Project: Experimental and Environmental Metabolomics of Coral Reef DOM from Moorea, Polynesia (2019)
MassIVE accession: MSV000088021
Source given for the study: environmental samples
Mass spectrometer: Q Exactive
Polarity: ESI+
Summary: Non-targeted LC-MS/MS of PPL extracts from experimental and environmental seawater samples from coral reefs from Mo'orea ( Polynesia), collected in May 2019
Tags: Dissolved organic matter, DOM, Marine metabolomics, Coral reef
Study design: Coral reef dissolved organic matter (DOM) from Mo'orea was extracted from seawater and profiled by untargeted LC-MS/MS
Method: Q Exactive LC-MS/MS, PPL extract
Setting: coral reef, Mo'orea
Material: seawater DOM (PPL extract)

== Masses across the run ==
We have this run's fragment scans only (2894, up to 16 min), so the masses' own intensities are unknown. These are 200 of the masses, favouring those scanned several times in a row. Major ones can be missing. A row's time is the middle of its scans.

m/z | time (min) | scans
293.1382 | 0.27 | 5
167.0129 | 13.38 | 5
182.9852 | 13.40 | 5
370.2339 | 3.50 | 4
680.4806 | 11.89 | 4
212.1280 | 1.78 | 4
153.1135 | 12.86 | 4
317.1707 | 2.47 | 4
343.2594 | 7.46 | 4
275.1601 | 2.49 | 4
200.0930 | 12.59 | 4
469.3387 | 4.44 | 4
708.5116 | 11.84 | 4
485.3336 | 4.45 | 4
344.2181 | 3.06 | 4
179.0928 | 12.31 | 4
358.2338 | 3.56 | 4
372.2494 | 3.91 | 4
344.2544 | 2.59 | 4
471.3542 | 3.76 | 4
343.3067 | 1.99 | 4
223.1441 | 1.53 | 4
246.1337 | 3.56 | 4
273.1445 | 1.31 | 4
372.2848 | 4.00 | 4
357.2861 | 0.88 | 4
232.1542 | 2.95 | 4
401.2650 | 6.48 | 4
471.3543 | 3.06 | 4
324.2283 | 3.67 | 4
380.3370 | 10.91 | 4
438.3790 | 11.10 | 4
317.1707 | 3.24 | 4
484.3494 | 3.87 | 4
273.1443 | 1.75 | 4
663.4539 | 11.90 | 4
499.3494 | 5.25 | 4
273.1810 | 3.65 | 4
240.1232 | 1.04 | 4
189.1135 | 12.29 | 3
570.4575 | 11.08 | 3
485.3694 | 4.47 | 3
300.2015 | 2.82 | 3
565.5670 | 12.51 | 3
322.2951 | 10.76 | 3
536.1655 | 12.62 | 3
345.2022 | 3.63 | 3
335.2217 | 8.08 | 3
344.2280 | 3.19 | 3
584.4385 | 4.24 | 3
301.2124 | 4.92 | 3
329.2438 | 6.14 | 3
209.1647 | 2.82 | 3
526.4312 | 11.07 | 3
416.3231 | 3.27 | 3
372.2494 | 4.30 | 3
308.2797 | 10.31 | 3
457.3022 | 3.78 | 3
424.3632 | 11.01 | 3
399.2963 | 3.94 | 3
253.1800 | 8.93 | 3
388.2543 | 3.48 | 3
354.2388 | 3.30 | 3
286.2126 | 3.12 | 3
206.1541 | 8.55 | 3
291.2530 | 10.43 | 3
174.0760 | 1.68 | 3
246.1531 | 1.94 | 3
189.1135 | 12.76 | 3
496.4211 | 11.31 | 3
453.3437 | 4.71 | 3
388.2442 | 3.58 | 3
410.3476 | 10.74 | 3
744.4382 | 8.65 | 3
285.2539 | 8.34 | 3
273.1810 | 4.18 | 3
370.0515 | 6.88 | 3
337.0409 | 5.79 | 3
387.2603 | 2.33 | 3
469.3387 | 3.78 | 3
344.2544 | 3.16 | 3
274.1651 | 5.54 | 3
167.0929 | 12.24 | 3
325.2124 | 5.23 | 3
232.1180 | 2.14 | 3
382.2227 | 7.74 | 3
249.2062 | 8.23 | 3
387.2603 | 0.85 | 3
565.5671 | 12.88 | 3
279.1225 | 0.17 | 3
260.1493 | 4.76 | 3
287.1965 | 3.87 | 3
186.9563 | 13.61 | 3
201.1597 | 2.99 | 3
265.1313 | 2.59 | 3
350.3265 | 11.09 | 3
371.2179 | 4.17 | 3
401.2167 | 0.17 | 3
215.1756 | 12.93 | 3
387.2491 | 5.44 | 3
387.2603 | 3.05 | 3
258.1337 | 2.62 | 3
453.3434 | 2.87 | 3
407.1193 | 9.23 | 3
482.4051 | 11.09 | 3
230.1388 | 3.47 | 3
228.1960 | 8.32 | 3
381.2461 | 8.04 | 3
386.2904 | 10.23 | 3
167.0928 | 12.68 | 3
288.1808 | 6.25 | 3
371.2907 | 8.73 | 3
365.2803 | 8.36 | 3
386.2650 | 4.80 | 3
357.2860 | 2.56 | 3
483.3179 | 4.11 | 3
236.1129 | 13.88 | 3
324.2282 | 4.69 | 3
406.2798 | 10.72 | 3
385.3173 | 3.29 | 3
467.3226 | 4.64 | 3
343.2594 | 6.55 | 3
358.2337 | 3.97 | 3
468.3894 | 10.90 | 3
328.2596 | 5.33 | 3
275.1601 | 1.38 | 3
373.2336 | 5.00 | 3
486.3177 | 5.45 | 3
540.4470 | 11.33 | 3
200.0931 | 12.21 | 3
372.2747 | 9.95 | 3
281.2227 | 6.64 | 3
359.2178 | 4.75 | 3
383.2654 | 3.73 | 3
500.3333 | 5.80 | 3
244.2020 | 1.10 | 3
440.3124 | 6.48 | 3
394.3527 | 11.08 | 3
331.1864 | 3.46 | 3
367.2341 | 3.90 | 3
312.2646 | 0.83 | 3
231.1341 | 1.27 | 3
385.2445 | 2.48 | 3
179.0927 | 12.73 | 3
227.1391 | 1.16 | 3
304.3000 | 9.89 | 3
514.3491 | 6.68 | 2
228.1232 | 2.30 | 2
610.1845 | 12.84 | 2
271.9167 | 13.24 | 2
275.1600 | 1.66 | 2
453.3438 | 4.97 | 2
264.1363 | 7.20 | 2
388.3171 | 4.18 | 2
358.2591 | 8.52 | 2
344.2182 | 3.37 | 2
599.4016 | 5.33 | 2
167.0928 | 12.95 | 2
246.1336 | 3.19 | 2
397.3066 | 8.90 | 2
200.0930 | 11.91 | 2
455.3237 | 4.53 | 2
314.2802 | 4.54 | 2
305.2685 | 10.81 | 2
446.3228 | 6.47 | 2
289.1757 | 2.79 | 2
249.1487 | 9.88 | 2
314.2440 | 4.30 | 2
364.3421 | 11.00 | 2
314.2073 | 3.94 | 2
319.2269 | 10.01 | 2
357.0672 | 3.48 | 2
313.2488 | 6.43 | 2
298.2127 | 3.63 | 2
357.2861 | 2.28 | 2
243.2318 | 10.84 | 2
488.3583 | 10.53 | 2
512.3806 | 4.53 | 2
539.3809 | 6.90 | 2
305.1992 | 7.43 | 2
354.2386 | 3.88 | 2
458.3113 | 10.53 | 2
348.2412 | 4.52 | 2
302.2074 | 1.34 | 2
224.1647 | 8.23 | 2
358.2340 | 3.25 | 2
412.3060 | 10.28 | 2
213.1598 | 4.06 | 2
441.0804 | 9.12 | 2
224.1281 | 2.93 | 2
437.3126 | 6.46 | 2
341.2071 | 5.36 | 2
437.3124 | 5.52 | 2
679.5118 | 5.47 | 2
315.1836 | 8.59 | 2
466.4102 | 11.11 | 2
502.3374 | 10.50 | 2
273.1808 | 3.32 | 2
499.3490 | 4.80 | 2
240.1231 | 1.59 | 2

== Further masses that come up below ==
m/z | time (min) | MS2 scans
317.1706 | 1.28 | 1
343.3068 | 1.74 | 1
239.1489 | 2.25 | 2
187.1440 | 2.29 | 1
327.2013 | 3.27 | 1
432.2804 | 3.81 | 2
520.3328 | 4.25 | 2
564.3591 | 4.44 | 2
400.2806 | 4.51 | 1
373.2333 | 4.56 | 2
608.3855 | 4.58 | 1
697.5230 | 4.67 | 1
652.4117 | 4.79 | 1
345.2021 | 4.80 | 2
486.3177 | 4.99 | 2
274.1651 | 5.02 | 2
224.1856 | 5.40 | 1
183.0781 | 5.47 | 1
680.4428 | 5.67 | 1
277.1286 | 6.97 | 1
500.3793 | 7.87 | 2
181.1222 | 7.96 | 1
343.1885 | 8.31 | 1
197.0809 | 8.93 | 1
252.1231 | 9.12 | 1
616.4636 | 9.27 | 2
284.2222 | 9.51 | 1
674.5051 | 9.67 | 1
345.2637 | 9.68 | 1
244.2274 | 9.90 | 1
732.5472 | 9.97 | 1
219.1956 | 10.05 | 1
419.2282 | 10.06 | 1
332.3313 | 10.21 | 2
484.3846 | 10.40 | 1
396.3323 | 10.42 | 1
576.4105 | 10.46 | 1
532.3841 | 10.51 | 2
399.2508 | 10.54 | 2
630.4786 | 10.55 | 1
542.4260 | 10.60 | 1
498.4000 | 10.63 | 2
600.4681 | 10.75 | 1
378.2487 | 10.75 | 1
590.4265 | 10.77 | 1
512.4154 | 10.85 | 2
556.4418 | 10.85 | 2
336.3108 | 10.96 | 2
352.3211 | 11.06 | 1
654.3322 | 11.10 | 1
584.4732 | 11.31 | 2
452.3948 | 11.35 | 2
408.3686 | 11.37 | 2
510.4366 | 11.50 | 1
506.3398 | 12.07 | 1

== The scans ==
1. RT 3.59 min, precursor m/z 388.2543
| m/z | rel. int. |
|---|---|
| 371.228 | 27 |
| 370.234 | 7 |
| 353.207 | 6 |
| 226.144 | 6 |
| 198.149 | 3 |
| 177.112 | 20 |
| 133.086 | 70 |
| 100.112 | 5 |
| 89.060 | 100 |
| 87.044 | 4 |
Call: Likely Octaethylene glycol, OCCOCCOCCOCCOCCOCCOCCOCCO (C16H34O9, [M+NH4]+). (p = 0.89).
Ranked candidates for C16H34O9 [M+NH4]+: Octaethylene glycol, OCCOCCOCCOCCOCCOCCOCCOCCO: 89%; something else: 11%
Peak formulas, by exact mass: m/z 371.228 C16H35O9+ loss of NH3; m/z 177.112 C8H17O4+ (piece *CCOCCOCCOCCO); m/z 133.086 C6H13O3+ (piece *CCOCCOCCO); m/z 89.060 C4H9O2+ (piece *CCOCCO)

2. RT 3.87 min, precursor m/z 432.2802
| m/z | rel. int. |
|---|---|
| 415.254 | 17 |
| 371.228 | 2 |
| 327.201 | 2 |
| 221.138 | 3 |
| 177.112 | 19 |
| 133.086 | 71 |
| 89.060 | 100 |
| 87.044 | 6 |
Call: Likely Nonaethylene glycol, OCCOCCOCCOCCOCCOCCOCCOCCOCCO (C18H38O10, [M+NH4]+). (p = 0.88).
Ranked candidates for C18H38O10 [M+NH4]+: Nonaethylene glycol, OCCOCCOCCOCCOCCOCCOCCOCCOCCO: 88%; something else: 12%
Peak formulas, by exact mass: m/z 415.254 C18H39O10+ loss of NH3; m/z 177.112 C8H17O4+ (piece *CCOCCOCCOCCO); m/z 133.086 C6H13O3+ (piece *CCOCCOCCO); m/z 89.060 C4H9O2+ (piece *CCOCCO); m/z 87.044 C4H7O2+

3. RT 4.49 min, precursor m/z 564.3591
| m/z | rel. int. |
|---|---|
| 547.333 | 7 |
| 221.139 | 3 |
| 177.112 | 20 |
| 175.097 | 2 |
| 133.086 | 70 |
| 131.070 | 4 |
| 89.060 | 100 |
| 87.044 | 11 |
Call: C24H50O13, seen as [M+NH4]+. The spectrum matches dodecaethylene glycol, C(COCCOCCO)OCCOCCOCCOCCOCCOCCOCCOCCOCCO (MSI level 2).
Peak formulas, by exact mass: m/z 547.333 C24H51O13+ loss of NH3; m/z 221.139 C10H21O5+ (piece *CCOCCOCCOCCOCCO); m/z 177.112 C8H17O4+ (piece *CCOCCOCCOCCO); m/z 175.097 C8H15O4+; m/z 133.086 C6H13O3+ (piece *CCOCCOCCO); m/z 131.070 C6H11O3+; m/z 89.060 C4H9O2+ (piece *CCOCCO); m/z 87.044 C4H7O2+

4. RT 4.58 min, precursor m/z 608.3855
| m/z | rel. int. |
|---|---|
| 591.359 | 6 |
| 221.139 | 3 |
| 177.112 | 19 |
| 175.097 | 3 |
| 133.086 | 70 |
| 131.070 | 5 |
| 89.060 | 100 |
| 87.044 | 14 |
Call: [M+NH4]+ of C26H54O14. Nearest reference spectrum HO-PEG13-OH, C(COCCO)OCCOCCOCCOCCOCCOCCOCCOCCOCCOCCOCCO; the fit is partial, so an isomer is as likely.
Peak formulas, by exact mass: m/z 221.139 C10H21O5+; m/z 177.112 C8H17O4+; m/z 133.086 C6H13O3+; m/z 89.060 C4H9O2+; m/z 87.044 C4H7O2+

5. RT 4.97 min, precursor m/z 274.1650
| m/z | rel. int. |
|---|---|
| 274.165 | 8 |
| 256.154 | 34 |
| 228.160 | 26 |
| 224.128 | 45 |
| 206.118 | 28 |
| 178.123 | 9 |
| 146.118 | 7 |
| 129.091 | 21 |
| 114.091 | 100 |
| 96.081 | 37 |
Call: [M+H]+ of C13H23NO5; best candidate, uncertain: 6-[(6-methoxy-6-oxohexyl)amino]-6-oxohexanoic acid, COC(=O)CCCCCNC(=O)CCCCC(=O)O. (p = 0.67).
Ranked candidates for C13H23NO5 [M+H]+: 6-[(6-methoxy-6-oxohexyl)amino]-6-oxohexanoic acid, COC(=O)CCCCCNC(=O)CCCCC(=O)O: 67%; something else: 33%
Peak formulas, by exact mass: m/z 274.165 C13H24NO5+ (precursor); m/z 256.154 C13H22NO4+ loss of H2O; m/z 228.160 C12H22NO3+ loss of CH2O2; m/z 224.128 C12H18NO3+; m/z 206.118 C12H16NO2+; m/z 178.123 C11H16NO+; m/z 146.118 C7H16NO2+; m/z 129.091 C7H13O2+; m/z 114.091 C6H12NO+; m/z 96.081 C6H10N+

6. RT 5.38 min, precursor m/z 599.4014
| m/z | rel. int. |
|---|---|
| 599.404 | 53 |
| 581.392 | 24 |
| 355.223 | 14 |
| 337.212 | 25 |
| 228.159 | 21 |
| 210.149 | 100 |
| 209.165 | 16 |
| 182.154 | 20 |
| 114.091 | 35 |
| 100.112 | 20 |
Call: [M+H]+ of C30H54N4O8; a weak lead is O=C(O)CCCCCNC(=O)CCCCCNC(=O)CCCCCNC(=O)CCCCCNC(=O)CCCCC(=O)O or something close to it. (p = 0.52). Class: Fatty Acyls.
Ranked candidates for C30H54N4O8 [M+H]+: O=C(O)CCCCCNC(=O)CCCCCNC(=O)CCCCCNC(=O)CCCCCNC(=O)CCCCC(=O)O: 13%; something else: 87%
Peak formulas, by exact mass: m/z 599.404 C30H55N4O8+ (precursor); m/z 581.392 C30H53N4O7+ loss of H2O; m/z 355.223 C18H31N2O5+; m/z 337.212 C18H29N2O4+; m/z 228.159 C12H22NO3+; m/z 210.149 C12H20NO2+; m/z 209.165 C12H21N2O+; m/z 182.154 C11H20NO+; m/z 114.091 C6H12NO+; m/z 100.112 C6H14N+

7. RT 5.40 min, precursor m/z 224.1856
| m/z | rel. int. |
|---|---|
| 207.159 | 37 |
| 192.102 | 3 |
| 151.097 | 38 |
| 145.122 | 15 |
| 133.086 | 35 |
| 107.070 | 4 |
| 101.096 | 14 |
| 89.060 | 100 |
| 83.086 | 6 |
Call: [M+NH4]+ of C10H22O4: Triethylene glycol monobutyl ether, CCCCOCCOCCOCCO. (p = 0.96).
Ranked candidates for C10H22O4 [M+NH4]+: Triethylene glycol monobutyl ether, CCCCOCCOCCOCCO: 96%; something else: 4%
Peak formulas, by exact mass: m/z 207.159 C10H23O4+ loss of NH3; m/z 151.097 C6H15O4+ (piece *OCCOCCOCCO); m/z 145.122 C8H17O2+ (piece *CCOCCOCCCC); m/z 101.096 C6H13O+ (piece *CCOCCCC); m/z 89.060 C4H9O2+ (piece *CCOCCO); m/z 83.086 C6H11+

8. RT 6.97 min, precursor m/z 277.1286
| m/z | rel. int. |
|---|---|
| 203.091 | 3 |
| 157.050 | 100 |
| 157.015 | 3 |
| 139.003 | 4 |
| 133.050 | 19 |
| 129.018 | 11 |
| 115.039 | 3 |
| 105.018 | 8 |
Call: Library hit: Triethyl citrate; C12H20O7; [M+H]+; CCOC(=O)CC(O)(CC(=O)OCC)C(=O)OCC.
Peak formulas, by exact mass: m/z 203.091 C9H15O5+ loss of C3H6O2; m/z 157.050 C7H9O4+; m/z 133.050 C5H9O4+; m/z 129.018 C5H5O4+; m/z 115.039 C5H7O3+; m/z 105.018 C3H5O4+

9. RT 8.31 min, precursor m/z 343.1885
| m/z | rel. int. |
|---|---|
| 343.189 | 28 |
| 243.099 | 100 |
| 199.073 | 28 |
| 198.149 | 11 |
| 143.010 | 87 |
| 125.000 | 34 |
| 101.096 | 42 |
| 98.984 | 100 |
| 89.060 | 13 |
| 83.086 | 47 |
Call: [M+H]+ of C14H31O7P; best candidate, uncertain: bis(2-butoxyethyl) 2-hydroxyethyl phosphate, CCCCOCCOP(=O)(OCCO)OCCOCCCC. (p = 0.62).
Ranked candidates for C14H31O7P [M+H]+: bis(2-butoxyethyl) 2-hydroxyethyl phosphate, CCCCOCCOP(=O)(OCCO)OCCOCCCC: 62%; CCCCOCCOCCOP(=O)(O)OCCOCCCC (in silico): 5%; something else: 33%
Peak formulas, by exact mass: m/z 343.189 C14H32O7P+ (precursor); m/z 243.099 C8H20O6P+; m/z 199.073 C6H16O5P+; m/z 143.010 C2H8O5P+; m/z 125.000 C2H6O4P+; m/z 101.096 C6H13O+; m/z 98.984 H4O4P+; m/z 89.060 C4H9O2+; m/z 83.086 C6H11+

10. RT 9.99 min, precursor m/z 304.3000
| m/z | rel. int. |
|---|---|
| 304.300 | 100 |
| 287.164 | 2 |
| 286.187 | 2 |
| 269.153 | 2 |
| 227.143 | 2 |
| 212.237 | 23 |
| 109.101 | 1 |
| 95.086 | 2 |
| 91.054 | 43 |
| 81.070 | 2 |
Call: [M]+ of C21H38N: Benzododecinium, CCCCCCCCCCCC[N+](C)(C)Cc1ccccc1, or an isomer much like it. (p = 0.92).
Peak formulas, by exact mass: m/z 304.300 C21H38N+ (precursor); m/z 212.237 C14H30N+ loss of C7H8; m/z 95.086 C7H11+; m/z 91.054 C7H7+

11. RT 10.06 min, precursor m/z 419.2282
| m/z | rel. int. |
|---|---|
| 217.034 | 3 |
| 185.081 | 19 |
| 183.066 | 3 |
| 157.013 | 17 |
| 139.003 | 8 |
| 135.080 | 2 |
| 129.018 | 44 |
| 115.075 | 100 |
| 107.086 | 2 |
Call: [M+H]+ of C20H34O9; a weak lead is CCCCOC(=O)COC(=O)CC(O)(CC(=O)OCCCC)C(=O)OCCCC or something close to it. (p = 0.51).
Peak formulas, by exact mass: m/z 185.081 C9H13O4+; m/z 157.013 C6H5O5+; m/z 129.018 C5H5O4+; m/z 115.075 C6H11O2+

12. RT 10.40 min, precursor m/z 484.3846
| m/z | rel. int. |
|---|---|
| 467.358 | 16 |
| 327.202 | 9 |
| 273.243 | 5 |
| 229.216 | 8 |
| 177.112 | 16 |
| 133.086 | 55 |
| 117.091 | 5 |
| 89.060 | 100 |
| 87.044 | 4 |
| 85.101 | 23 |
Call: [M+NH4]+ of C24H50O8; a weak lead is CCCCCCCCCCOCCOCCOCCOCCOCCOCCOCCO or something close to it. (p = 0.66). Class: Organooxygen compounds.
Peak formulas, by exact mass: m/z 467.358 C24H51O8+ loss of NH3; m/z 327.202 C14H31O8+; m/z 229.216 C14H29O2+; m/z 177.112 C8H17O4+; m/z 133.086 C6H13O3+; m/z 117.091 C6H13O2+; m/z 89.060 C4H9O2+; m/z 85.101 C6H13+

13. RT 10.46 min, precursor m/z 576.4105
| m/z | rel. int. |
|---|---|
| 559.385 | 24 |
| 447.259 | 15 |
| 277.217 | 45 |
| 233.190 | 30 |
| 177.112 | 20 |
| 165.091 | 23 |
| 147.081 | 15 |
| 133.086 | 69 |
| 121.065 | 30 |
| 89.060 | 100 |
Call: [M+NH4]+ of C30H54O9; best candidate, uncertain: Anapoe-X-114, CC(C)(C)CC(C)(C)c1ccc(OCCOCCOCCOCCOCCOCCOCCOCCO)cc1. (p = 0.53).
Ranked candidates for C30H54O9 [M+NH4]+: Anapoe-X-114, CC(C)(C)CC(C)(C)c1ccc(OCCOCCOCCOCCOCCOCCOCCOCCO)cc1: 53%; CCCCCCCCc1ccc(OCCOCCOCCOCCOCCOCCOCCOCCO)cc1: 11%; something else: 36%
Peak formulas, by exact mass: m/z 559.385 C30H55O9+ loss of NH3; m/z 447.259 C22H39O9+; m/z 277.217 C18H29O2+; m/z 233.190 C16H25O+; m/z 177.112 C8H17O4+; m/z 165.091 C10H13O2+; m/z 147.081 C10H11O+; m/z 133.086 C6H13O3+; m/z 121.065 C8H9O+; m/z 89.060 C4H9O2+

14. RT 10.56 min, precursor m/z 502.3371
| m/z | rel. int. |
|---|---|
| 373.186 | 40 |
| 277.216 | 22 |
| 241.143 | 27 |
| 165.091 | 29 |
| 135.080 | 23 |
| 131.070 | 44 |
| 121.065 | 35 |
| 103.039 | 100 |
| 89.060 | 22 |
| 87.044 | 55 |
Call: [M+NH4]+ of C26H44O8; best candidate, uncertain: CC(C)(C)CC(C)(C)c1ccc(OCCOCCOCCOCCOCCOCC(=O)O)cc1. (p = 0.59).
Ranked candidates for C26H44O8 [M+NH4]+: CC(C)(C)CC(C)(C)c1ccc(OCCOCCOCCOCCOCCOCC(=O)O)cc1: 59%; CCCCCCCCc1ccc(OCCOCCOCCOCCOCCOCC(=O)O)cc1: 12%; CCCCCC(C)(C)c1ccc(OCCOCCOCCOCCOCCOCC(=O)O)cc1: 3%; something else: 26%
Peak formulas, by exact mass: m/z 373.186 C18H29O8+; m/z 277.216 C18H29O2+; m/z 241.143 C13H21O4+; m/z 165.091 C10H13O2+; m/z 135.080 C9H11O+; m/z 131.070 C6H11O3+; m/z 121.065 C8H9O+; m/z 103.039 C4H7O3+; m/z 89.060 C4H9O2+; m/z 87.044 C4H7O2+

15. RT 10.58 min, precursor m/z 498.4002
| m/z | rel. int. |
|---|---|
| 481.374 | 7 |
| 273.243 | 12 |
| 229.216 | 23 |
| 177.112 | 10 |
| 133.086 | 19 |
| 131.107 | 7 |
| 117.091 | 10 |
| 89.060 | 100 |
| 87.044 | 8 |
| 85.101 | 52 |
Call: [M+NH4]+ of C25H52O8; a weak lead is CCCCCCCCCCCOCCOCCOCCOCCOCCOCCOCCO or something close to it. (p = 0.51). Class: Organooxygen compounds.
Peak formulas, by exact mass: m/z 481.374 C25H53O8+ loss of NH3; m/z 273.243 C16H33O3+; m/z 229.216 C14H29O2+; m/z 177.112 C8H17O4+; m/z 133.086 C6H13O3+; m/z 131.107 C7H15O2+; m/z 117.091 C6H13O2+; m/z 89.060 C4H9O2+; m/z 87.044 C4H7O2+; m/z 85.101 C6H13+

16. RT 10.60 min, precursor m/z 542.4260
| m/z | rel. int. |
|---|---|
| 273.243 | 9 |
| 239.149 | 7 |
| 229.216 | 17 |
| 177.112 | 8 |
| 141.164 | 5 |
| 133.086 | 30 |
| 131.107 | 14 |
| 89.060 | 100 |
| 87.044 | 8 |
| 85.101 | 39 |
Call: [M+NH4]+ of C27H56O9; a weak lead is CCCCCCCCCCCOCCOCCOCCOCCOCCOCCOCCOCCO or something close to it. (p = 0.50).
Peak formulas, by exact mass: m/z 273.243 C16H33O3+; m/z 239.149 C10H23O6+; m/z 229.216 C14H29O2+; m/z 177.112 C8H17O4+; m/z 141.164 C10H21+; m/z 133.086 C6H13O3+; m/z 131.107 C7H15O2+; m/z 89.060 C4H9O2+; m/z 87.044 C4H7O2+; m/z 85.101 C6H13+

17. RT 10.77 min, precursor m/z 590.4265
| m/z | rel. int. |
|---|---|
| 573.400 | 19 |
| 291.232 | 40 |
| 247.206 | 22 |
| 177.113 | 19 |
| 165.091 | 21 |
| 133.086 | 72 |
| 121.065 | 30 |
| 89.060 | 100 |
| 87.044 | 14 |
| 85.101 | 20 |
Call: [M+NH4]+ of C31H56O9; a weak lead is CCCCCCCCCc1ccc(OCCOCCOCCOCCOCCOCCOCCOCCO)cc1 or something close to it. (p = 0.52).
Ranked candidates for C31H56O9 [M+NH4]+: CCCCCCCCCc1ccc(OCCOCCOCCOCCOCCOCCOCCOCCO)cc1: 30%; CCCCCCC(C)(C)c1ccc(OCCOCCOCCOCCOCCOCCOCCOCCO)cc1: 20%; something else: 50%
Peak formulas, by exact mass: m/z 573.400 C31H57O9+ loss of NH3; m/z 291.232 C19H31O2+; m/z 247.206 C17H27O+; m/z 165.091 C10H13O2+; m/z 121.065 C8H9O+; m/z 87.044 C4H7O2+; m/z 85.101 C6H13+

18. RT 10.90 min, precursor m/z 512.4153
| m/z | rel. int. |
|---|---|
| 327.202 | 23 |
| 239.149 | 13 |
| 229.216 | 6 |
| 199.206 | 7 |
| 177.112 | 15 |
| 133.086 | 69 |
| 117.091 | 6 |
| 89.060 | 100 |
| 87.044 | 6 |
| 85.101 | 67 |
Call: [M+NH4]+ of C26H54O8; a weak lead is Dodecylheptaglycol, CCCCCCCCCCCCOCCOCCOCCOCCOCCOCCOCCO or something close to it. (p = 0.68). Class: Organooxygen compounds.
Peak formulas, by exact mass: m/z 327.202 C14H31O8+; m/z 239.149 C10H23O6+; m/z 229.216 C14H29O2+; m/z 199.206 C13H27O+; m/z 177.112 C8H17O4+; m/z 133.086 C6H13O3+; m/z 117.091 C6H13O2+; m/z 89.060 C4H9O2+; m/z 87.044 C4H7O2+; m/z 85.101 C6H13+

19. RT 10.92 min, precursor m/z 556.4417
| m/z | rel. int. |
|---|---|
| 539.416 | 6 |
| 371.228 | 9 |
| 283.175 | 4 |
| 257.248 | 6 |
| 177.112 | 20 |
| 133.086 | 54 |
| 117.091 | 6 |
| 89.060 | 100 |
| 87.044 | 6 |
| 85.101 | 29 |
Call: [M+NH4]+ of C28H58O9; a weak lead is Octaethylene glycol monododecyl ether, CCCCCCCCCCCCOCCOCCOCCOCCOCCOCCOCCOCCO or something close to it. (p = 0.58).
Peak formulas, by exact mass: m/z 539.416 C28H59O9+ loss of NH3; m/z 371.228 C16H35O9+; m/z 283.175 C12H27O7+; m/z 257.248 C16H33O2+; m/z 177.112 C8H17O4+; m/z 133.086 C6H13O3+; m/z 117.091 C6H13O2+; m/z 89.060 C4H9O2+; m/z 87.044 C4H7O2+; m/z 85.101 C6H13+

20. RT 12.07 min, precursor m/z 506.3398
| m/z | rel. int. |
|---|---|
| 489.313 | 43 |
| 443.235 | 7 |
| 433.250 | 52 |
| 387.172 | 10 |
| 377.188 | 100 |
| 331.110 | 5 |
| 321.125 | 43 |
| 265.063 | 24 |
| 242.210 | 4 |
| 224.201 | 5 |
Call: [M+NH4]+ of C29H45O4P; best candidate, uncertain: bis(2,4-ditert-butylphenyl) methyl phosphate, COP(=O)(Oc1ccc(C(C)(C)C)cc1C(C)(C)C)Oc1ccc(C(C)(C)C)cc1C(C)(C)C. (p = 0.64).
Ranked candidates for C29H45O4P [M+NH4]+: bis(2,4-ditert-butylphenyl) methyl phosphate, COP(=O)(Oc1ccc(C(C)(C)C)cc1C(C)(C)C)Oc1ccc(C(C)(C)C)cc1C(C)(C)C: 64%; something else: 36%
Peak formulas, by exact mass: m/z 489.313 C29H46O4P+ loss of NH3; m/z 433.250 C25H38O4P+ loss of C4H11N; m/z 377.188 C21H30O4P+; m/z 321.125 C17H22O4P+; m/z 265.063 C13H14O4P+; m/z 224.201 C14H26NO+

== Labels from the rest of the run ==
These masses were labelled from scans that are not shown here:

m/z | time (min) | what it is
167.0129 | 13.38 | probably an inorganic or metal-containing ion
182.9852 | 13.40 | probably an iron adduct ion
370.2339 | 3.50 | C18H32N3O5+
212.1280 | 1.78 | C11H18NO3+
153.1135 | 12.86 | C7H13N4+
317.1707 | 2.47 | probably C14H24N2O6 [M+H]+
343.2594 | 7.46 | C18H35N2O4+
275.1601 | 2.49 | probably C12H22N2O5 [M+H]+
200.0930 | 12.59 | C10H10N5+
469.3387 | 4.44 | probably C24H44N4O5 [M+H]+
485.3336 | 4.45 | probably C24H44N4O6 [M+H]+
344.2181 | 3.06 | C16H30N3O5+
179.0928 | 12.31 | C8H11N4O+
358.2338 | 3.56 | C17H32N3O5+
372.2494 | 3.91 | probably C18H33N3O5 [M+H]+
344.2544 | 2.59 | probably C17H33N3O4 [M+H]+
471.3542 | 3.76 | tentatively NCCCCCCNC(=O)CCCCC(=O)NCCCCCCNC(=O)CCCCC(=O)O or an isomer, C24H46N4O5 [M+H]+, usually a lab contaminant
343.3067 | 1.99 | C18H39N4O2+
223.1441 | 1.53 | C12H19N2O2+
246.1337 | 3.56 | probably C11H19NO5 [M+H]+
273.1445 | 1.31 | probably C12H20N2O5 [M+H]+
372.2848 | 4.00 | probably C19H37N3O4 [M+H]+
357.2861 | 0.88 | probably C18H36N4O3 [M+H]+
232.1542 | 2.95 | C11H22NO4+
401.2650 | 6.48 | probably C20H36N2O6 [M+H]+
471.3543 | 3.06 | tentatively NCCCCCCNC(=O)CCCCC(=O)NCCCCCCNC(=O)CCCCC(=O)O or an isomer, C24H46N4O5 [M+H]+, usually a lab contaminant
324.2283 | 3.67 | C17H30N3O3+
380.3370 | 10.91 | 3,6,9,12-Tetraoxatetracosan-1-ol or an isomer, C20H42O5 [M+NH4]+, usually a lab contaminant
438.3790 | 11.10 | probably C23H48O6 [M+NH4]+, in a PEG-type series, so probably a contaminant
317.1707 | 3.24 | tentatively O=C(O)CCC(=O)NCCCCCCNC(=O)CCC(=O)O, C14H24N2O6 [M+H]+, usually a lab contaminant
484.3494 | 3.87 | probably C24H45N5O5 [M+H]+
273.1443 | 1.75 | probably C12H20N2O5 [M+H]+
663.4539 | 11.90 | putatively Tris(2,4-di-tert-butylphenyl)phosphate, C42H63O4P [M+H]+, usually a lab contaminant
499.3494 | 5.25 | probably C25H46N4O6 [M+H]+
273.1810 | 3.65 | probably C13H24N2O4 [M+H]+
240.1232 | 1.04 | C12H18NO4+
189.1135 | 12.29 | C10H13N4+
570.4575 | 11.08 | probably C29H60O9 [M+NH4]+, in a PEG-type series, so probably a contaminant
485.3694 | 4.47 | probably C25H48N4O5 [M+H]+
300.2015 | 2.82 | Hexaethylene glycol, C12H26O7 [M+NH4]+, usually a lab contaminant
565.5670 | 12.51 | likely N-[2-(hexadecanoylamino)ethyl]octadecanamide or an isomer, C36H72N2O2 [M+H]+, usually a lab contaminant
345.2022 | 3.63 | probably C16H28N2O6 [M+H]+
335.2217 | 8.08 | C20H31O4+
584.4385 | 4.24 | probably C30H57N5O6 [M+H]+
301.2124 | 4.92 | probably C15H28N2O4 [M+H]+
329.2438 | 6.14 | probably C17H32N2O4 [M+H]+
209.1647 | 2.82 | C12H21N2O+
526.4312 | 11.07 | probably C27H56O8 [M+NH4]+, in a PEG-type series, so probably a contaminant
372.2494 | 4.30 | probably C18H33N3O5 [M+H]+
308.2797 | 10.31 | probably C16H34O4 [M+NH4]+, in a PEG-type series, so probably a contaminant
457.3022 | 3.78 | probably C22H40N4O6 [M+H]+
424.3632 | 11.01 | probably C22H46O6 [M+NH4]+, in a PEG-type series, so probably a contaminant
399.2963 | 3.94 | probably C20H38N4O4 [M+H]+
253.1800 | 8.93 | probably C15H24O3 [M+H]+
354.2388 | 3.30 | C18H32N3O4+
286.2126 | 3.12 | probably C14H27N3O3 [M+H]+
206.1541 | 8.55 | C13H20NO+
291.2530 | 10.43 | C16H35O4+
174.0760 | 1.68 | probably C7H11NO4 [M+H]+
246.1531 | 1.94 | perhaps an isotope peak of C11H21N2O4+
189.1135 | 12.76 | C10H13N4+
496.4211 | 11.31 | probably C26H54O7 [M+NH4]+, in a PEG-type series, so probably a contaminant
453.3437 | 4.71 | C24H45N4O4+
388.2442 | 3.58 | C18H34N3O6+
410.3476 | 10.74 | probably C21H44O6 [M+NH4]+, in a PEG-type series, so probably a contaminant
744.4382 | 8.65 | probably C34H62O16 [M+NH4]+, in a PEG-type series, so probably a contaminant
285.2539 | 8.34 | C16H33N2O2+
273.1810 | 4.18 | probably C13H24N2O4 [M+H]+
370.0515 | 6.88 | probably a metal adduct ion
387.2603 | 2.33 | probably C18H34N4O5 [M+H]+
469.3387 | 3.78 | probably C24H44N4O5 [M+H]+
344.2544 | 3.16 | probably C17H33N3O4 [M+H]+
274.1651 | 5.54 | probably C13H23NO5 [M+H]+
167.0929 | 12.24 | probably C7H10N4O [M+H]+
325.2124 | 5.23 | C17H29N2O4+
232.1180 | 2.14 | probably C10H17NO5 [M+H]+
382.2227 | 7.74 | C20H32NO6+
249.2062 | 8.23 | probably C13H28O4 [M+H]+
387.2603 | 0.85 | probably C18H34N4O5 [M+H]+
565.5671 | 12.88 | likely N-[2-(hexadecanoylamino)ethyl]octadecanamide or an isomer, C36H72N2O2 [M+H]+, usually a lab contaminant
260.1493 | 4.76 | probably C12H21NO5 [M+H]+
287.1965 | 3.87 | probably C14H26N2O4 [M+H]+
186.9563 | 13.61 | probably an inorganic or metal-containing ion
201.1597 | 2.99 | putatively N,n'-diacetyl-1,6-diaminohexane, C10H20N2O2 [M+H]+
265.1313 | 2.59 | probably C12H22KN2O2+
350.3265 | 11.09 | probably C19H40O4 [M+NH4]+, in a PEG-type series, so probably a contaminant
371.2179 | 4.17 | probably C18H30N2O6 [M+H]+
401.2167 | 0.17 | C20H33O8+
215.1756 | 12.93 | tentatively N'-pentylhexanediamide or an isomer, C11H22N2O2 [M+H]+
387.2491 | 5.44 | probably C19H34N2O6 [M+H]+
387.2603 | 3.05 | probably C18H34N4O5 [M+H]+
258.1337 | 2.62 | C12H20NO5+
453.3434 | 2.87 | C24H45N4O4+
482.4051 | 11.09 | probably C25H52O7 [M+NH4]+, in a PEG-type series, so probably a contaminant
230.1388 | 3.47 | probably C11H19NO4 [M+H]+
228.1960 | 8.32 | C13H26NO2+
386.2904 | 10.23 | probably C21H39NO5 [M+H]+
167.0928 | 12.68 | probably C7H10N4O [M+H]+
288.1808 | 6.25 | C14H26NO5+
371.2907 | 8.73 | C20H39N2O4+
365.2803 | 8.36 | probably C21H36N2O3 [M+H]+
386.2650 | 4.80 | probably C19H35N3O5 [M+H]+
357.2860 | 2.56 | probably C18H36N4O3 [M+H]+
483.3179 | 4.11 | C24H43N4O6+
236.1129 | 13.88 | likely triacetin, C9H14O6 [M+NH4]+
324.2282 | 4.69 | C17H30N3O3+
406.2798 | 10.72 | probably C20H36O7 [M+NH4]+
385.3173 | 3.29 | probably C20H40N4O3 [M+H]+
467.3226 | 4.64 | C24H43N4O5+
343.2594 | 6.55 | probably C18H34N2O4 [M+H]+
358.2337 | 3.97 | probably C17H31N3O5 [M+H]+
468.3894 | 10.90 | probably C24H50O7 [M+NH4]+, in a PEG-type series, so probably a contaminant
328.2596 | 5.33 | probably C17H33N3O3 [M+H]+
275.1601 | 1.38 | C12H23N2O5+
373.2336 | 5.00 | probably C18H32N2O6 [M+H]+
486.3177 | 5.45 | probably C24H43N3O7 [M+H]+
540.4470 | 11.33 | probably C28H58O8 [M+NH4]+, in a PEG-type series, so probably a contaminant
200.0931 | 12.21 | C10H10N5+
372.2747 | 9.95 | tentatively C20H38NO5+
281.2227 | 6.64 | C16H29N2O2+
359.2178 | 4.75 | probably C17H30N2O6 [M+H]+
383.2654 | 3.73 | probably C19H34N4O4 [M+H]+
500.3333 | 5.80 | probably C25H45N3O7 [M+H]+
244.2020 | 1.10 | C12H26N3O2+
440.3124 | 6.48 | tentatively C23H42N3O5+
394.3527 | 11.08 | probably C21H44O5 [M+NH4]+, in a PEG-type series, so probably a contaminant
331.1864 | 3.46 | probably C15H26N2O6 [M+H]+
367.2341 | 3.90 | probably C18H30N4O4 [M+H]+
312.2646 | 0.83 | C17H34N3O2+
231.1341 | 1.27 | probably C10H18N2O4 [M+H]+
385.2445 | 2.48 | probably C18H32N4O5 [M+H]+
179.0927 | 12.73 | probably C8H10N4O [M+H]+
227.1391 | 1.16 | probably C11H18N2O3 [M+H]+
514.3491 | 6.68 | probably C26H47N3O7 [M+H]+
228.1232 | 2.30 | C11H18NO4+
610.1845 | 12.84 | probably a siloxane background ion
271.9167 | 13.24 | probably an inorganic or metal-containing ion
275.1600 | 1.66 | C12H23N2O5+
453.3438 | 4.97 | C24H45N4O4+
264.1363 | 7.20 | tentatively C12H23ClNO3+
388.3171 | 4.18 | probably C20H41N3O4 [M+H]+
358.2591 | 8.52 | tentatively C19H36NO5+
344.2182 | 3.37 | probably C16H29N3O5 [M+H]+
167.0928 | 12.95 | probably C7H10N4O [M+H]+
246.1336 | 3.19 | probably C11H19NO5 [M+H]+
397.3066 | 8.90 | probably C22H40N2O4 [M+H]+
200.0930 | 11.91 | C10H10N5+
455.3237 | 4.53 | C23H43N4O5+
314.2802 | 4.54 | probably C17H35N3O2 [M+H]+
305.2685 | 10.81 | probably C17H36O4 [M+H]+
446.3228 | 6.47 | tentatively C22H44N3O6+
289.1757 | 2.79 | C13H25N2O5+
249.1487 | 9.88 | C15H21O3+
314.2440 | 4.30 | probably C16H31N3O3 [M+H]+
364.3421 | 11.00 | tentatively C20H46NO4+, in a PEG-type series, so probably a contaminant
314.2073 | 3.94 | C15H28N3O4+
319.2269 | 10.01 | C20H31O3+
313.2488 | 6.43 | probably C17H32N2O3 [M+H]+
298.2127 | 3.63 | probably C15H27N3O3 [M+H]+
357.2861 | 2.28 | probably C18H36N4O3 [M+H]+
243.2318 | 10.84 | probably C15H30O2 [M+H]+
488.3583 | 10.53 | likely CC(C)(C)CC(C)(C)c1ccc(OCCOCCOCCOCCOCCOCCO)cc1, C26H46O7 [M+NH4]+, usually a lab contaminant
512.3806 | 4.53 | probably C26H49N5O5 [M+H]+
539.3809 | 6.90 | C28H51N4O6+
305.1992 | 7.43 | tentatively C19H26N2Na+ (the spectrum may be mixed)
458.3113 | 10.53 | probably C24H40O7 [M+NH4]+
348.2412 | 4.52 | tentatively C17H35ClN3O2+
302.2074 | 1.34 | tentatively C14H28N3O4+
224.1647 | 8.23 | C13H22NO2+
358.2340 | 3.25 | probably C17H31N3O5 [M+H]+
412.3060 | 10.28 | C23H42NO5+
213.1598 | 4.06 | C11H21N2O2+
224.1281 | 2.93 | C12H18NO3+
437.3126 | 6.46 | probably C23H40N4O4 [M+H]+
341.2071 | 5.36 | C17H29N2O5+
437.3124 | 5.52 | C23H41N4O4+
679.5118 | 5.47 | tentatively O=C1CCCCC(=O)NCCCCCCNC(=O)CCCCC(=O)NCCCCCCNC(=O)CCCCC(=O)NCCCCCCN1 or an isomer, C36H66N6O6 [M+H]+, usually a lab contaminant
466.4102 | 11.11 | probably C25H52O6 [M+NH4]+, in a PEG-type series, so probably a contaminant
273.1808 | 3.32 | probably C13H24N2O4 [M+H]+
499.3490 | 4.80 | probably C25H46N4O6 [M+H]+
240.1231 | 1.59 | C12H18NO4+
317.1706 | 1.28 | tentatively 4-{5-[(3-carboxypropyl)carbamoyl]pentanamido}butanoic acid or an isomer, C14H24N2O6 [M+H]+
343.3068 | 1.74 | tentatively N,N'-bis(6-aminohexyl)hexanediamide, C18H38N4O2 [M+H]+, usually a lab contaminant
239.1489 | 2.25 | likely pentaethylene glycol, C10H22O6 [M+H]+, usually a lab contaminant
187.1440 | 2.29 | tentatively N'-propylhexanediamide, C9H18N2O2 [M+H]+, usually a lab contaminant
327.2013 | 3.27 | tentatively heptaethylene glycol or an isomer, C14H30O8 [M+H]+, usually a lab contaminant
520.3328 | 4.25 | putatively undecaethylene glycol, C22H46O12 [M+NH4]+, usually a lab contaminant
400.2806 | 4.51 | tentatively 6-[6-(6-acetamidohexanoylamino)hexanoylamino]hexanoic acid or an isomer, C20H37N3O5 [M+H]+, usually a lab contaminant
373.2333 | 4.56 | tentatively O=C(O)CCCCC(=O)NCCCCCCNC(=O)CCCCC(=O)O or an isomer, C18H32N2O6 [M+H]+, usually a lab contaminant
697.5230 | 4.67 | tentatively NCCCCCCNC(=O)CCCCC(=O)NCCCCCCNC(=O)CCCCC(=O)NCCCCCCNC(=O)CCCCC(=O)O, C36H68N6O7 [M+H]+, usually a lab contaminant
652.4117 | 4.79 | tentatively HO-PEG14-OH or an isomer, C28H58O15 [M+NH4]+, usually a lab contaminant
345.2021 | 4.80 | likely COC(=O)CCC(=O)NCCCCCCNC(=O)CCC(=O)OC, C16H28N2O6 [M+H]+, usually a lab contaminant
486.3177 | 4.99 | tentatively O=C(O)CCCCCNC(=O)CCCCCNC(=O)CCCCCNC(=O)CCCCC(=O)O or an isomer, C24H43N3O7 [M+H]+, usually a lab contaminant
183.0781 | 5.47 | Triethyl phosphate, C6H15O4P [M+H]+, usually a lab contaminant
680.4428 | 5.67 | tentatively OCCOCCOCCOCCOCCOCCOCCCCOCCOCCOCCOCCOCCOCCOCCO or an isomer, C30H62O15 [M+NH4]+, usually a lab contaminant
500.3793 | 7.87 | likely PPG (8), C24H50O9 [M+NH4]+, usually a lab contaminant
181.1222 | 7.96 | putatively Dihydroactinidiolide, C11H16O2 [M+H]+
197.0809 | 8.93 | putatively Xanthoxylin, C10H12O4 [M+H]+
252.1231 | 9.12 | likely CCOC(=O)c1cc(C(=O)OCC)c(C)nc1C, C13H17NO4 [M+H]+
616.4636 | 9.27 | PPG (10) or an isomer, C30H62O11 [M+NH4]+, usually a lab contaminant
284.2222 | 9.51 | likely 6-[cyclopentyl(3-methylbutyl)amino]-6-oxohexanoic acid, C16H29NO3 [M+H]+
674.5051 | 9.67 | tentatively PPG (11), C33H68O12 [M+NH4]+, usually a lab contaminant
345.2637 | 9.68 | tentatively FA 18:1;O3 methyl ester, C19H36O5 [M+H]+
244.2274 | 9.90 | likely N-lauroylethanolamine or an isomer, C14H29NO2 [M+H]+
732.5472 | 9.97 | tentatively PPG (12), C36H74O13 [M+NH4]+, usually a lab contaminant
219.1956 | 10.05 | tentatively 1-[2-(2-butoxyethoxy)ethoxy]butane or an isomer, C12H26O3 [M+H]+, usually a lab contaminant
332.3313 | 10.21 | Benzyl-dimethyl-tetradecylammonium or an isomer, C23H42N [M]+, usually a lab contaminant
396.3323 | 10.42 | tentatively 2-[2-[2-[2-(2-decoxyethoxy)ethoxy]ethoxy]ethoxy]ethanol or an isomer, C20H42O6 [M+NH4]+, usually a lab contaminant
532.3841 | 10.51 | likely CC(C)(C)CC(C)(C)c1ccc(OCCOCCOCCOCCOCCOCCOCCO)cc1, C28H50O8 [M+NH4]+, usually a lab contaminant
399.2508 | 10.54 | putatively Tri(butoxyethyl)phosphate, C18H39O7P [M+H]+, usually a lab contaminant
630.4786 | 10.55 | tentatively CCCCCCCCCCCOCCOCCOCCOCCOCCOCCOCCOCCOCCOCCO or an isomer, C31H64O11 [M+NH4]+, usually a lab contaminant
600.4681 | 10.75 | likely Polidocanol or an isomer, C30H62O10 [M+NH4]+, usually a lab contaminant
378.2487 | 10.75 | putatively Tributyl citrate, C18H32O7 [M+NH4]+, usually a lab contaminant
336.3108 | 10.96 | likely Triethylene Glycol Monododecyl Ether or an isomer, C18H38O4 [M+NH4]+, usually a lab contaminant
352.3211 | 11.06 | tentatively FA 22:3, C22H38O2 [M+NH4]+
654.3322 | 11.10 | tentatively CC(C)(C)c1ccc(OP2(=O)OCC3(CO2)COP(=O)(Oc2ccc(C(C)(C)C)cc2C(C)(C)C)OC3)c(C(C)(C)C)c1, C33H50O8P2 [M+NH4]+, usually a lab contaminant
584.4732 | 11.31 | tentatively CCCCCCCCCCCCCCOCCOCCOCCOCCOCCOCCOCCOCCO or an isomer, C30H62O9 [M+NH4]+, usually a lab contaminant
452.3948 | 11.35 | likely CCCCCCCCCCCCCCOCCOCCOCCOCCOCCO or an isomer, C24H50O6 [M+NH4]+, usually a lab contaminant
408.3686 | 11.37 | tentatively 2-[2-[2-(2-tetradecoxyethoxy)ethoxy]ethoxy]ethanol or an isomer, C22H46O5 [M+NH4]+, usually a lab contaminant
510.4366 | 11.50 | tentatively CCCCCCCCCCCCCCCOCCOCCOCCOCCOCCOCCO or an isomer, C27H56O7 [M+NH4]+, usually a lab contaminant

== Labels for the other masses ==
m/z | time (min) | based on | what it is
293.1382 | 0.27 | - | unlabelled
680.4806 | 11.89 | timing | probably [M+NH4]+ of the molecule that gives 663.4539 (putatively Tris(2,4-di-tert-butylphenyl)phosphate), usually a lab contaminant
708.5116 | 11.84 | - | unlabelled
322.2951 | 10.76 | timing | probably [M+NH4]+ of the molecule that gives 305.2685 (C17H36O4)
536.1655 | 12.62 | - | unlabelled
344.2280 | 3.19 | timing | probably [M+NH4]+ of the molecule that gives 327.2013 (tentatively heptaethylene glycol or an isomer), usually a lab contaminant
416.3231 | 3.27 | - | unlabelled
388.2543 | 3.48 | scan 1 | likely Octaethylene glycol, C16H34O9 [M+NH4]+, usually a lab contaminant
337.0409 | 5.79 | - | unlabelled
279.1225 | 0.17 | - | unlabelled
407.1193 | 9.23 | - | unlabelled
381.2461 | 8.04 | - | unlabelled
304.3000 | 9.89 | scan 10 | Benzododecinium or an isomer, C21H38N [M]+, usually a lab contaminant
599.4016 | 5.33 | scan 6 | tentatively O=C(O)CCCCCNC(=O)CCCCCNC(=O)CCCCCNC(=O)CCCCCNC(=O)CCCCC(=O)O or an isomer, C30H54N4O8 [M+H]+, usually a lab contaminant
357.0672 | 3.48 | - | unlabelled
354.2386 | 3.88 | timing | probably [M+H-H2O]+ of the molecule that gives 372.2494 (C18H33N3O5)
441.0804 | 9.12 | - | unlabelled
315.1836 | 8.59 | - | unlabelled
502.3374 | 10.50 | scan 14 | tentatively CC(C)(C)CC(C)(C)c1ccc(OCCOCCOCCOCCOCCOCC(=O)O)cc1, C26H44O8 [M+NH4]+, usually a lab contaminant
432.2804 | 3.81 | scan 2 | likely Nonaethylene glycol, C18H38O10 [M+NH4]+, usually a lab contaminant
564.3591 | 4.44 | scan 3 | putatively dodecaethylene glycol, C24H50O13 [M+NH4]+, usually a lab contaminant
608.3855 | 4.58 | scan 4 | tentatively HO-PEG13-OH or an isomer, C26H54O14 [M+NH4]+, usually a lab contaminant
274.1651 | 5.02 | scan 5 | tentatively 6-[(6-methoxy-6-oxohexyl)amino]-6-oxohexanoic acid, C13H23NO5 [M+H]+, usually a lab contaminant
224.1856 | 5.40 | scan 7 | Triethylene glycol monobutyl ether, C10H22O4 [M+NH4]+, usually a lab contaminant
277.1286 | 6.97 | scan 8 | putatively Triethyl citrate, C12H20O7 [M+H]+, usually a lab contaminant
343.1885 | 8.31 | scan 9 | tentatively bis(2-butoxyethyl) 2-hydroxyethyl phosphate, C14H31O7P [M+H]+, usually a lab contaminant
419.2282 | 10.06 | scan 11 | tentatively CCCCOC(=O)COC(=O)CC(O)(CC(=O)OCCCC)C(=O)OCCCC or an isomer, C20H34O9 [M+H]+, usually a lab contaminant
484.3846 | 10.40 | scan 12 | tentatively CCCCCCCCCCOCCOCCOCCOCCOCCOCCOCCO or an isomer, C24H50O8 [M+NH4]+, usually a lab contaminant
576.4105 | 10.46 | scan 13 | tentatively Anapoe-X-114, C30H54O9 [M+NH4]+, usually a lab contaminant
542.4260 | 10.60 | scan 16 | tentatively CCCCCCCCCCCOCCOCCOCCOCCOCCOCCOCCOCCO or an isomer, C27H56O9 [M+NH4]+, usually a lab contaminant
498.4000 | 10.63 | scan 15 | tentatively CCCCCCCCCCCOCCOCCOCCOCCOCCOCCOCCO or an isomer, C25H52O8 [M+NH4]+, usually a lab contaminant
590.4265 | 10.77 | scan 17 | tentatively CCCCCCCCCc1ccc(OCCOCCOCCOCCOCCOCCOCCOCCO)cc1 or an isomer, C31H56O9 [M+NH4]+, usually a lab contaminant
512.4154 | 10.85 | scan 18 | tentatively Dodecylheptaglycol or an isomer, C26H54O8 [M+NH4]+, usually a lab contaminant
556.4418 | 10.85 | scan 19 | tentatively Octaethylene glycol monododecyl ether or an isomer, C28H58O9 [M+NH4]+, usually a lab contaminant
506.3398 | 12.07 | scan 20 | tentatively bis(2,4-ditert-butylphenyl) methyl phosphate, C29H45O4P [M+NH4]+, usually a lab contaminant

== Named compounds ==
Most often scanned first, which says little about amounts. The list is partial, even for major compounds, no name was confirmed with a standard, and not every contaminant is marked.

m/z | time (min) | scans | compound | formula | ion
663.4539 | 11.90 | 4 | putatively Tris(2,4-di-tert-butylphenyl)phosphate, usually a lab contaminant | C42H63O4P | [M+H]+
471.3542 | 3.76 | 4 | tentatively NCCCCCCNC(=O)CCCCC(=O)NCCCCCCNC(=O)CCCCC(=O)O or an isomer, usually a lab contaminant | C24H46N4O5 | [M+H]+
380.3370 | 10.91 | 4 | 3,6,9,12-Tetraoxatetracosan-1-ol or an isomer, usually a lab contaminant | C20H42O5 | [M+NH4]+
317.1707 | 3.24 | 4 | tentatively O=C(O)CCC(=O)NCCCCCCNC(=O)CCC(=O)O, usually a lab contaminant | C14H24N2O6 | [M+H]+
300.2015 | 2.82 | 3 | Hexaethylene glycol, usually a lab contaminant | C12H26O7 | [M+NH4]+
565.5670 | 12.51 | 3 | likely N-[2-(hexadecanoylamino)ethyl]octadecanamide or an isomer, usually a lab contaminant | C36H72N2O2 | [M+H]+
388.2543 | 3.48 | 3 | likely Octaethylene glycol, usually a lab contaminant | C16H34O9 | [M+NH4]+
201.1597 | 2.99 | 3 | putatively N,n'-diacetyl-1,6-diaminohexane | C10H20N2O2 | [M+H]+
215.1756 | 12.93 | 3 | tentatively N'-pentylhexanediamide or an isomer | C11H22N2O2 | [M+H]+
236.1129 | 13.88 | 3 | likely triacetin | C9H14O6 | [M+NH4]+
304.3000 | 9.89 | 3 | Benzododecinium or an isomer, usually a lab contaminant | C21H38N | [M]+
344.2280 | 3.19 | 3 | tentatively heptaethylene glycol or an isomer, usually a lab contaminant | C14H30O8 | probably [M+NH4]+
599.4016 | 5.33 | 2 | tentatively O=C(O)CCCCCNC(=O)CCCCCNC(=O)CCCCCNC(=O)CCCCCNC(=O)CCCCC(=O)O or an isomer, usually a lab contaminant | C30H54N4O8 | [M+H]+
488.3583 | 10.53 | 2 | likely CC(C)(C)CC(C)(C)c1ccc(OCCOCCOCCOCCOCCOCCO)cc1, usually a lab contaminant | C26H46O7 | [M+NH4]+
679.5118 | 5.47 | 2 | tentatively O=C1CCCCC(=O)NCCCCCCNC(=O)CCCCC(=O)NCCCCCCNC(=O)CCCCC(=O)NCCCCCCN1 or an isomer, usually a lab contaminant | C36H66N6O6 | [M+H]+
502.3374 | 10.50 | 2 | tentatively CC(C)(C)CC(C)(C)c1ccc(OCCOCCOCCOCCOCCOCC(=O)O)cc1, usually a lab contaminant | C26H44O8 | [M+NH4]+
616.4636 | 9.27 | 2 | PPG (10) or an isomer, usually a lab contaminant | C30H62O11 | [M+NH4]+
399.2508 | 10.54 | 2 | putatively Tri(butoxyethyl)phosphate, usually a lab contaminant | C18H39O7P | [M+H]+
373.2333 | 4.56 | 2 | tentatively O=C(O)CCCCC(=O)NCCCCCCNC(=O)CCCCC(=O)O or an isomer, usually a lab contaminant | C18H32N2O6 | [M+H]+
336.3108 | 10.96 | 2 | likely Triethylene Glycol Monododecyl Ether or an isomer, usually a lab contaminant | C18H38O4 | [M+NH4]+
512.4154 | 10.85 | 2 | tentatively Dodecylheptaglycol or an isomer, usually a lab contaminant | C26H54O8 | [M+NH4]+
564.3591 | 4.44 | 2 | putatively dodecaethylene glycol, usually a lab contaminant | C24H50O13 | [M+NH4]+
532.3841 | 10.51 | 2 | likely CC(C)(C)CC(C)(C)c1ccc(OCCOCCOCCOCCOCCOCCOCCO)cc1, usually a lab contaminant | C28H50O8 | [M+NH4]+
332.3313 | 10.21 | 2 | Benzyl-dimethyl-tetradecylammonium or an isomer, usually a lab contaminant | C23H42N | [M]+
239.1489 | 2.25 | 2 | likely pentaethylene glycol, usually a lab contaminant | C10H22O6 | [M+H]+
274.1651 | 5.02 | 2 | tentatively 6-[(6-methoxy-6-oxohexyl)amino]-6-oxohexanoic acid, usually a lab contaminant | C13H23NO5 | [M+H]+
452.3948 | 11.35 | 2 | likely CCCCCCCCCCCCCCOCCOCCOCCOCCOCCO or an isomer, usually a lab contaminant | C24H50O6 | [M+NH4]+
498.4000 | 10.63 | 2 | tentatively CCCCCCCCCCCOCCOCCOCCOCCOCCOCCOCCO or an isomer, usually a lab contaminant | C25H52O8 | [M+NH4]+
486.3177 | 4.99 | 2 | tentatively O=C(O)CCCCCNC(=O)CCCCCNC(=O)CCCCCNC(=O)CCCCC(=O)O or an isomer, usually a lab contaminant | C24H43N3O7 | [M+H]+
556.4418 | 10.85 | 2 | tentatively Octaethylene glycol monododecyl ether or an isomer, usually a lab contaminant | C28H58O9 | [M+NH4]+
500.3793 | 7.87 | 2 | likely PPG (8), usually a lab contaminant | C24H50O9 | [M+NH4]+
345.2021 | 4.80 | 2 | likely COC(=O)CCC(=O)NCCCCCCNC(=O)CCC(=O)OC, usually a lab contaminant | C16H28N2O6 | [M+H]+
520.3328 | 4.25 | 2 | putatively undecaethylene glycol, usually a lab contaminant | C22H46O12 | [M+NH4]+
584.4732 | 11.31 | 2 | tentatively CCCCCCCCCCCCCCOCCOCCOCCOCCOCCOCCOCCOCCO or an isomer, usually a lab contaminant | C30H62O9 | [M+NH4]+
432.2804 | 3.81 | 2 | likely Nonaethylene glycol, usually a lab contaminant | C18H38O10 | [M+NH4]+
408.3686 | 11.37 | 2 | tentatively 2-[2-[2-(2-tetradecoxyethoxy)ethoxy]ethoxy]ethanol or an isomer, usually a lab contaminant | C22H46O5 | [M+NH4]+
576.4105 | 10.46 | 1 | tentatively Anapoe-X-114, usually a lab contaminant | C30H54O9 | [M+NH4]+
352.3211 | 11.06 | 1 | tentatively FA 22:3 | C22H38O2 | [M+NH4]+
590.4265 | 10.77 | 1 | tentatively CCCCCCCCCc1ccc(OCCOCCOCCOCCOCCOCCOCCOCCO)cc1 or an isomer, usually a lab contaminant | C31H56O9 | [M+NH4]+
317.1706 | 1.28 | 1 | tentatively 4-{5-[(3-carboxypropyl)carbamoyl]pentanamido}butanoic acid or an isomer | C14H24N2O6 | [M+H]+
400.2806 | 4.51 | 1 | tentatively 6-[6-(6-acetamidohexanoylamino)hexanoylamino]hexanoic acid or an isomer, usually a lab contaminant | C20H37N3O5 | [M+H]+
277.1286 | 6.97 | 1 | putatively Triethyl citrate, usually a lab contaminant | C12H20O7 | [M+H]+
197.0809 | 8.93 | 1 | putatively Xanthoxylin | C10H12O4 | [M+H]+
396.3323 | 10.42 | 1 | tentatively 2-[2-[2-[2-(2-decoxyethoxy)ethoxy]ethoxy]ethoxy]ethanol or an isomer, usually a lab contaminant | C20H42O6 | [M+NH4]+
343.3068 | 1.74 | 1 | tentatively N,N'-bis(6-aminohexyl)hexanediamide, usually a lab contaminant | C18H38N4O2 | [M+H]+
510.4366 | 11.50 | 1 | tentatively CCCCCCCCCCCCCCCOCCOCCOCCOCCOCCOCCO or an isomer, usually a lab contaminant | C27H56O7 | [M+NH4]+
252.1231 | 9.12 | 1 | likely CCOC(=O)c1cc(C(=O)OCC)c(C)nc1C | C13H17NO4 | [M+H]+
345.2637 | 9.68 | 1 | tentatively FA 18:1;O3 methyl ester | C19H36O5 | [M+H]+
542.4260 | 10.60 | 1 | tentatively CCCCCCCCCCCOCCOCCOCCOCCOCCOCCOCCOCCO or an isomer, usually a lab contaminant | C27H56O9 | [M+NH4]+
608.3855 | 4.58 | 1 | tentatively HO-PEG13-OH or an isomer, usually a lab contaminant | C26H54O14 | [M+NH4]+
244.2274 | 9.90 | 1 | likely N-lauroylethanolamine or an isomer | C14H29NO2 | [M+H]+
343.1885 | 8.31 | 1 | tentatively bis(2-butoxyethyl) 2-hydroxyethyl phosphate, usually a lab contaminant | C14H31O7P | [M+H]+
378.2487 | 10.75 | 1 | putatively Tributyl citrate, usually a lab contaminant | C18H32O7 | [M+NH4]+
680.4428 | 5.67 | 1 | tentatively OCCOCCOCCOCCOCCOCCOCCCCOCCOCCOCCOCCOCCOCCOCCO or an isomer, usually a lab contaminant | C30H62O15 | [M+NH4]+
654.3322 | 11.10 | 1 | tentatively CC(C)(C)c1ccc(OP2(=O)OCC3(CO2)COP(=O)(Oc2ccc(C(C)(C)C)cc2C(C)(C)C)OC3)c(C(C)(C)C)c1, usually a lab contaminant | C33H50O8P2 | [M+NH4]+
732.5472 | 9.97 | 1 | tentatively PPG (12), usually a lab contaminant | C36H74O13 | [M+NH4]+
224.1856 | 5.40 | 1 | Triethylene glycol monobutyl ether, usually a lab contaminant | C10H22O4 | [M+NH4]+
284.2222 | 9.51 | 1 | likely 6-[cyclopentyl(3-methylbutyl)amino]-6-oxohexanoic acid | C16H29NO3 | [M+H]+
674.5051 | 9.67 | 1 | tentatively PPG (11), usually a lab contaminant | C33H68O12 | [M+NH4]+
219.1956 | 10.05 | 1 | tentatively 1-[2-(2-butoxyethoxy)ethoxy]butane or an isomer, usually a lab contaminant | C12H26O3 | [M+H]+
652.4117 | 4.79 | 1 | tentatively HO-PEG14-OH or an isomer, usually a lab contaminant | C28H58O15 | [M+NH4]+
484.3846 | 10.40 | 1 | tentatively CCCCCCCCCCOCCOCCOCCOCCOCCOCCOCCO or an isomer, usually a lab contaminant | C24H50O8 | [M+NH4]+
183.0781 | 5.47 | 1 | Triethyl phosphate, usually a lab contaminant | C6H15O4P | [M+H]+
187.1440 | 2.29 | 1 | tentatively N'-propylhexanediamide, usually a lab contaminant | C9H18N2O2 | [M+H]+
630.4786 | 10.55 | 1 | tentatively CCCCCCCCCCCOCCOCCOCCOCCOCCOCCOCCOCCOCCOCCO or an isomer, usually a lab contaminant | C31H64O11 | [M+NH4]+
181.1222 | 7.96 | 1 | putatively Dihydroactinidiolide | C11H16O2 | [M+H]+
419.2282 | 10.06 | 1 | tentatively CCCCOC(=O)COC(=O)CC(O)(CC(=O)OCCCC)C(=O)OCCCC or an isomer, usually a lab contaminant | C20H34O9 | [M+H]+
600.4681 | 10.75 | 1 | likely Polidocanol or an isomer, usually a lab contaminant | C30H62O10 | [M+NH4]+
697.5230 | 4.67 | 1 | tentatively NCCCCCCNC(=O)CCCCC(=O)NCCCCCCNC(=O)CCCCC(=O)NCCCCCCNC(=O)CCCCC(=O)O, usually a lab contaminant | C36H68N6O7 | [M+H]+
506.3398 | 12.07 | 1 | tentatively bis(2,4-ditert-butylphenyl) methyl phosphate, usually a lab contaminant | C29H45O4P | [M+NH4]+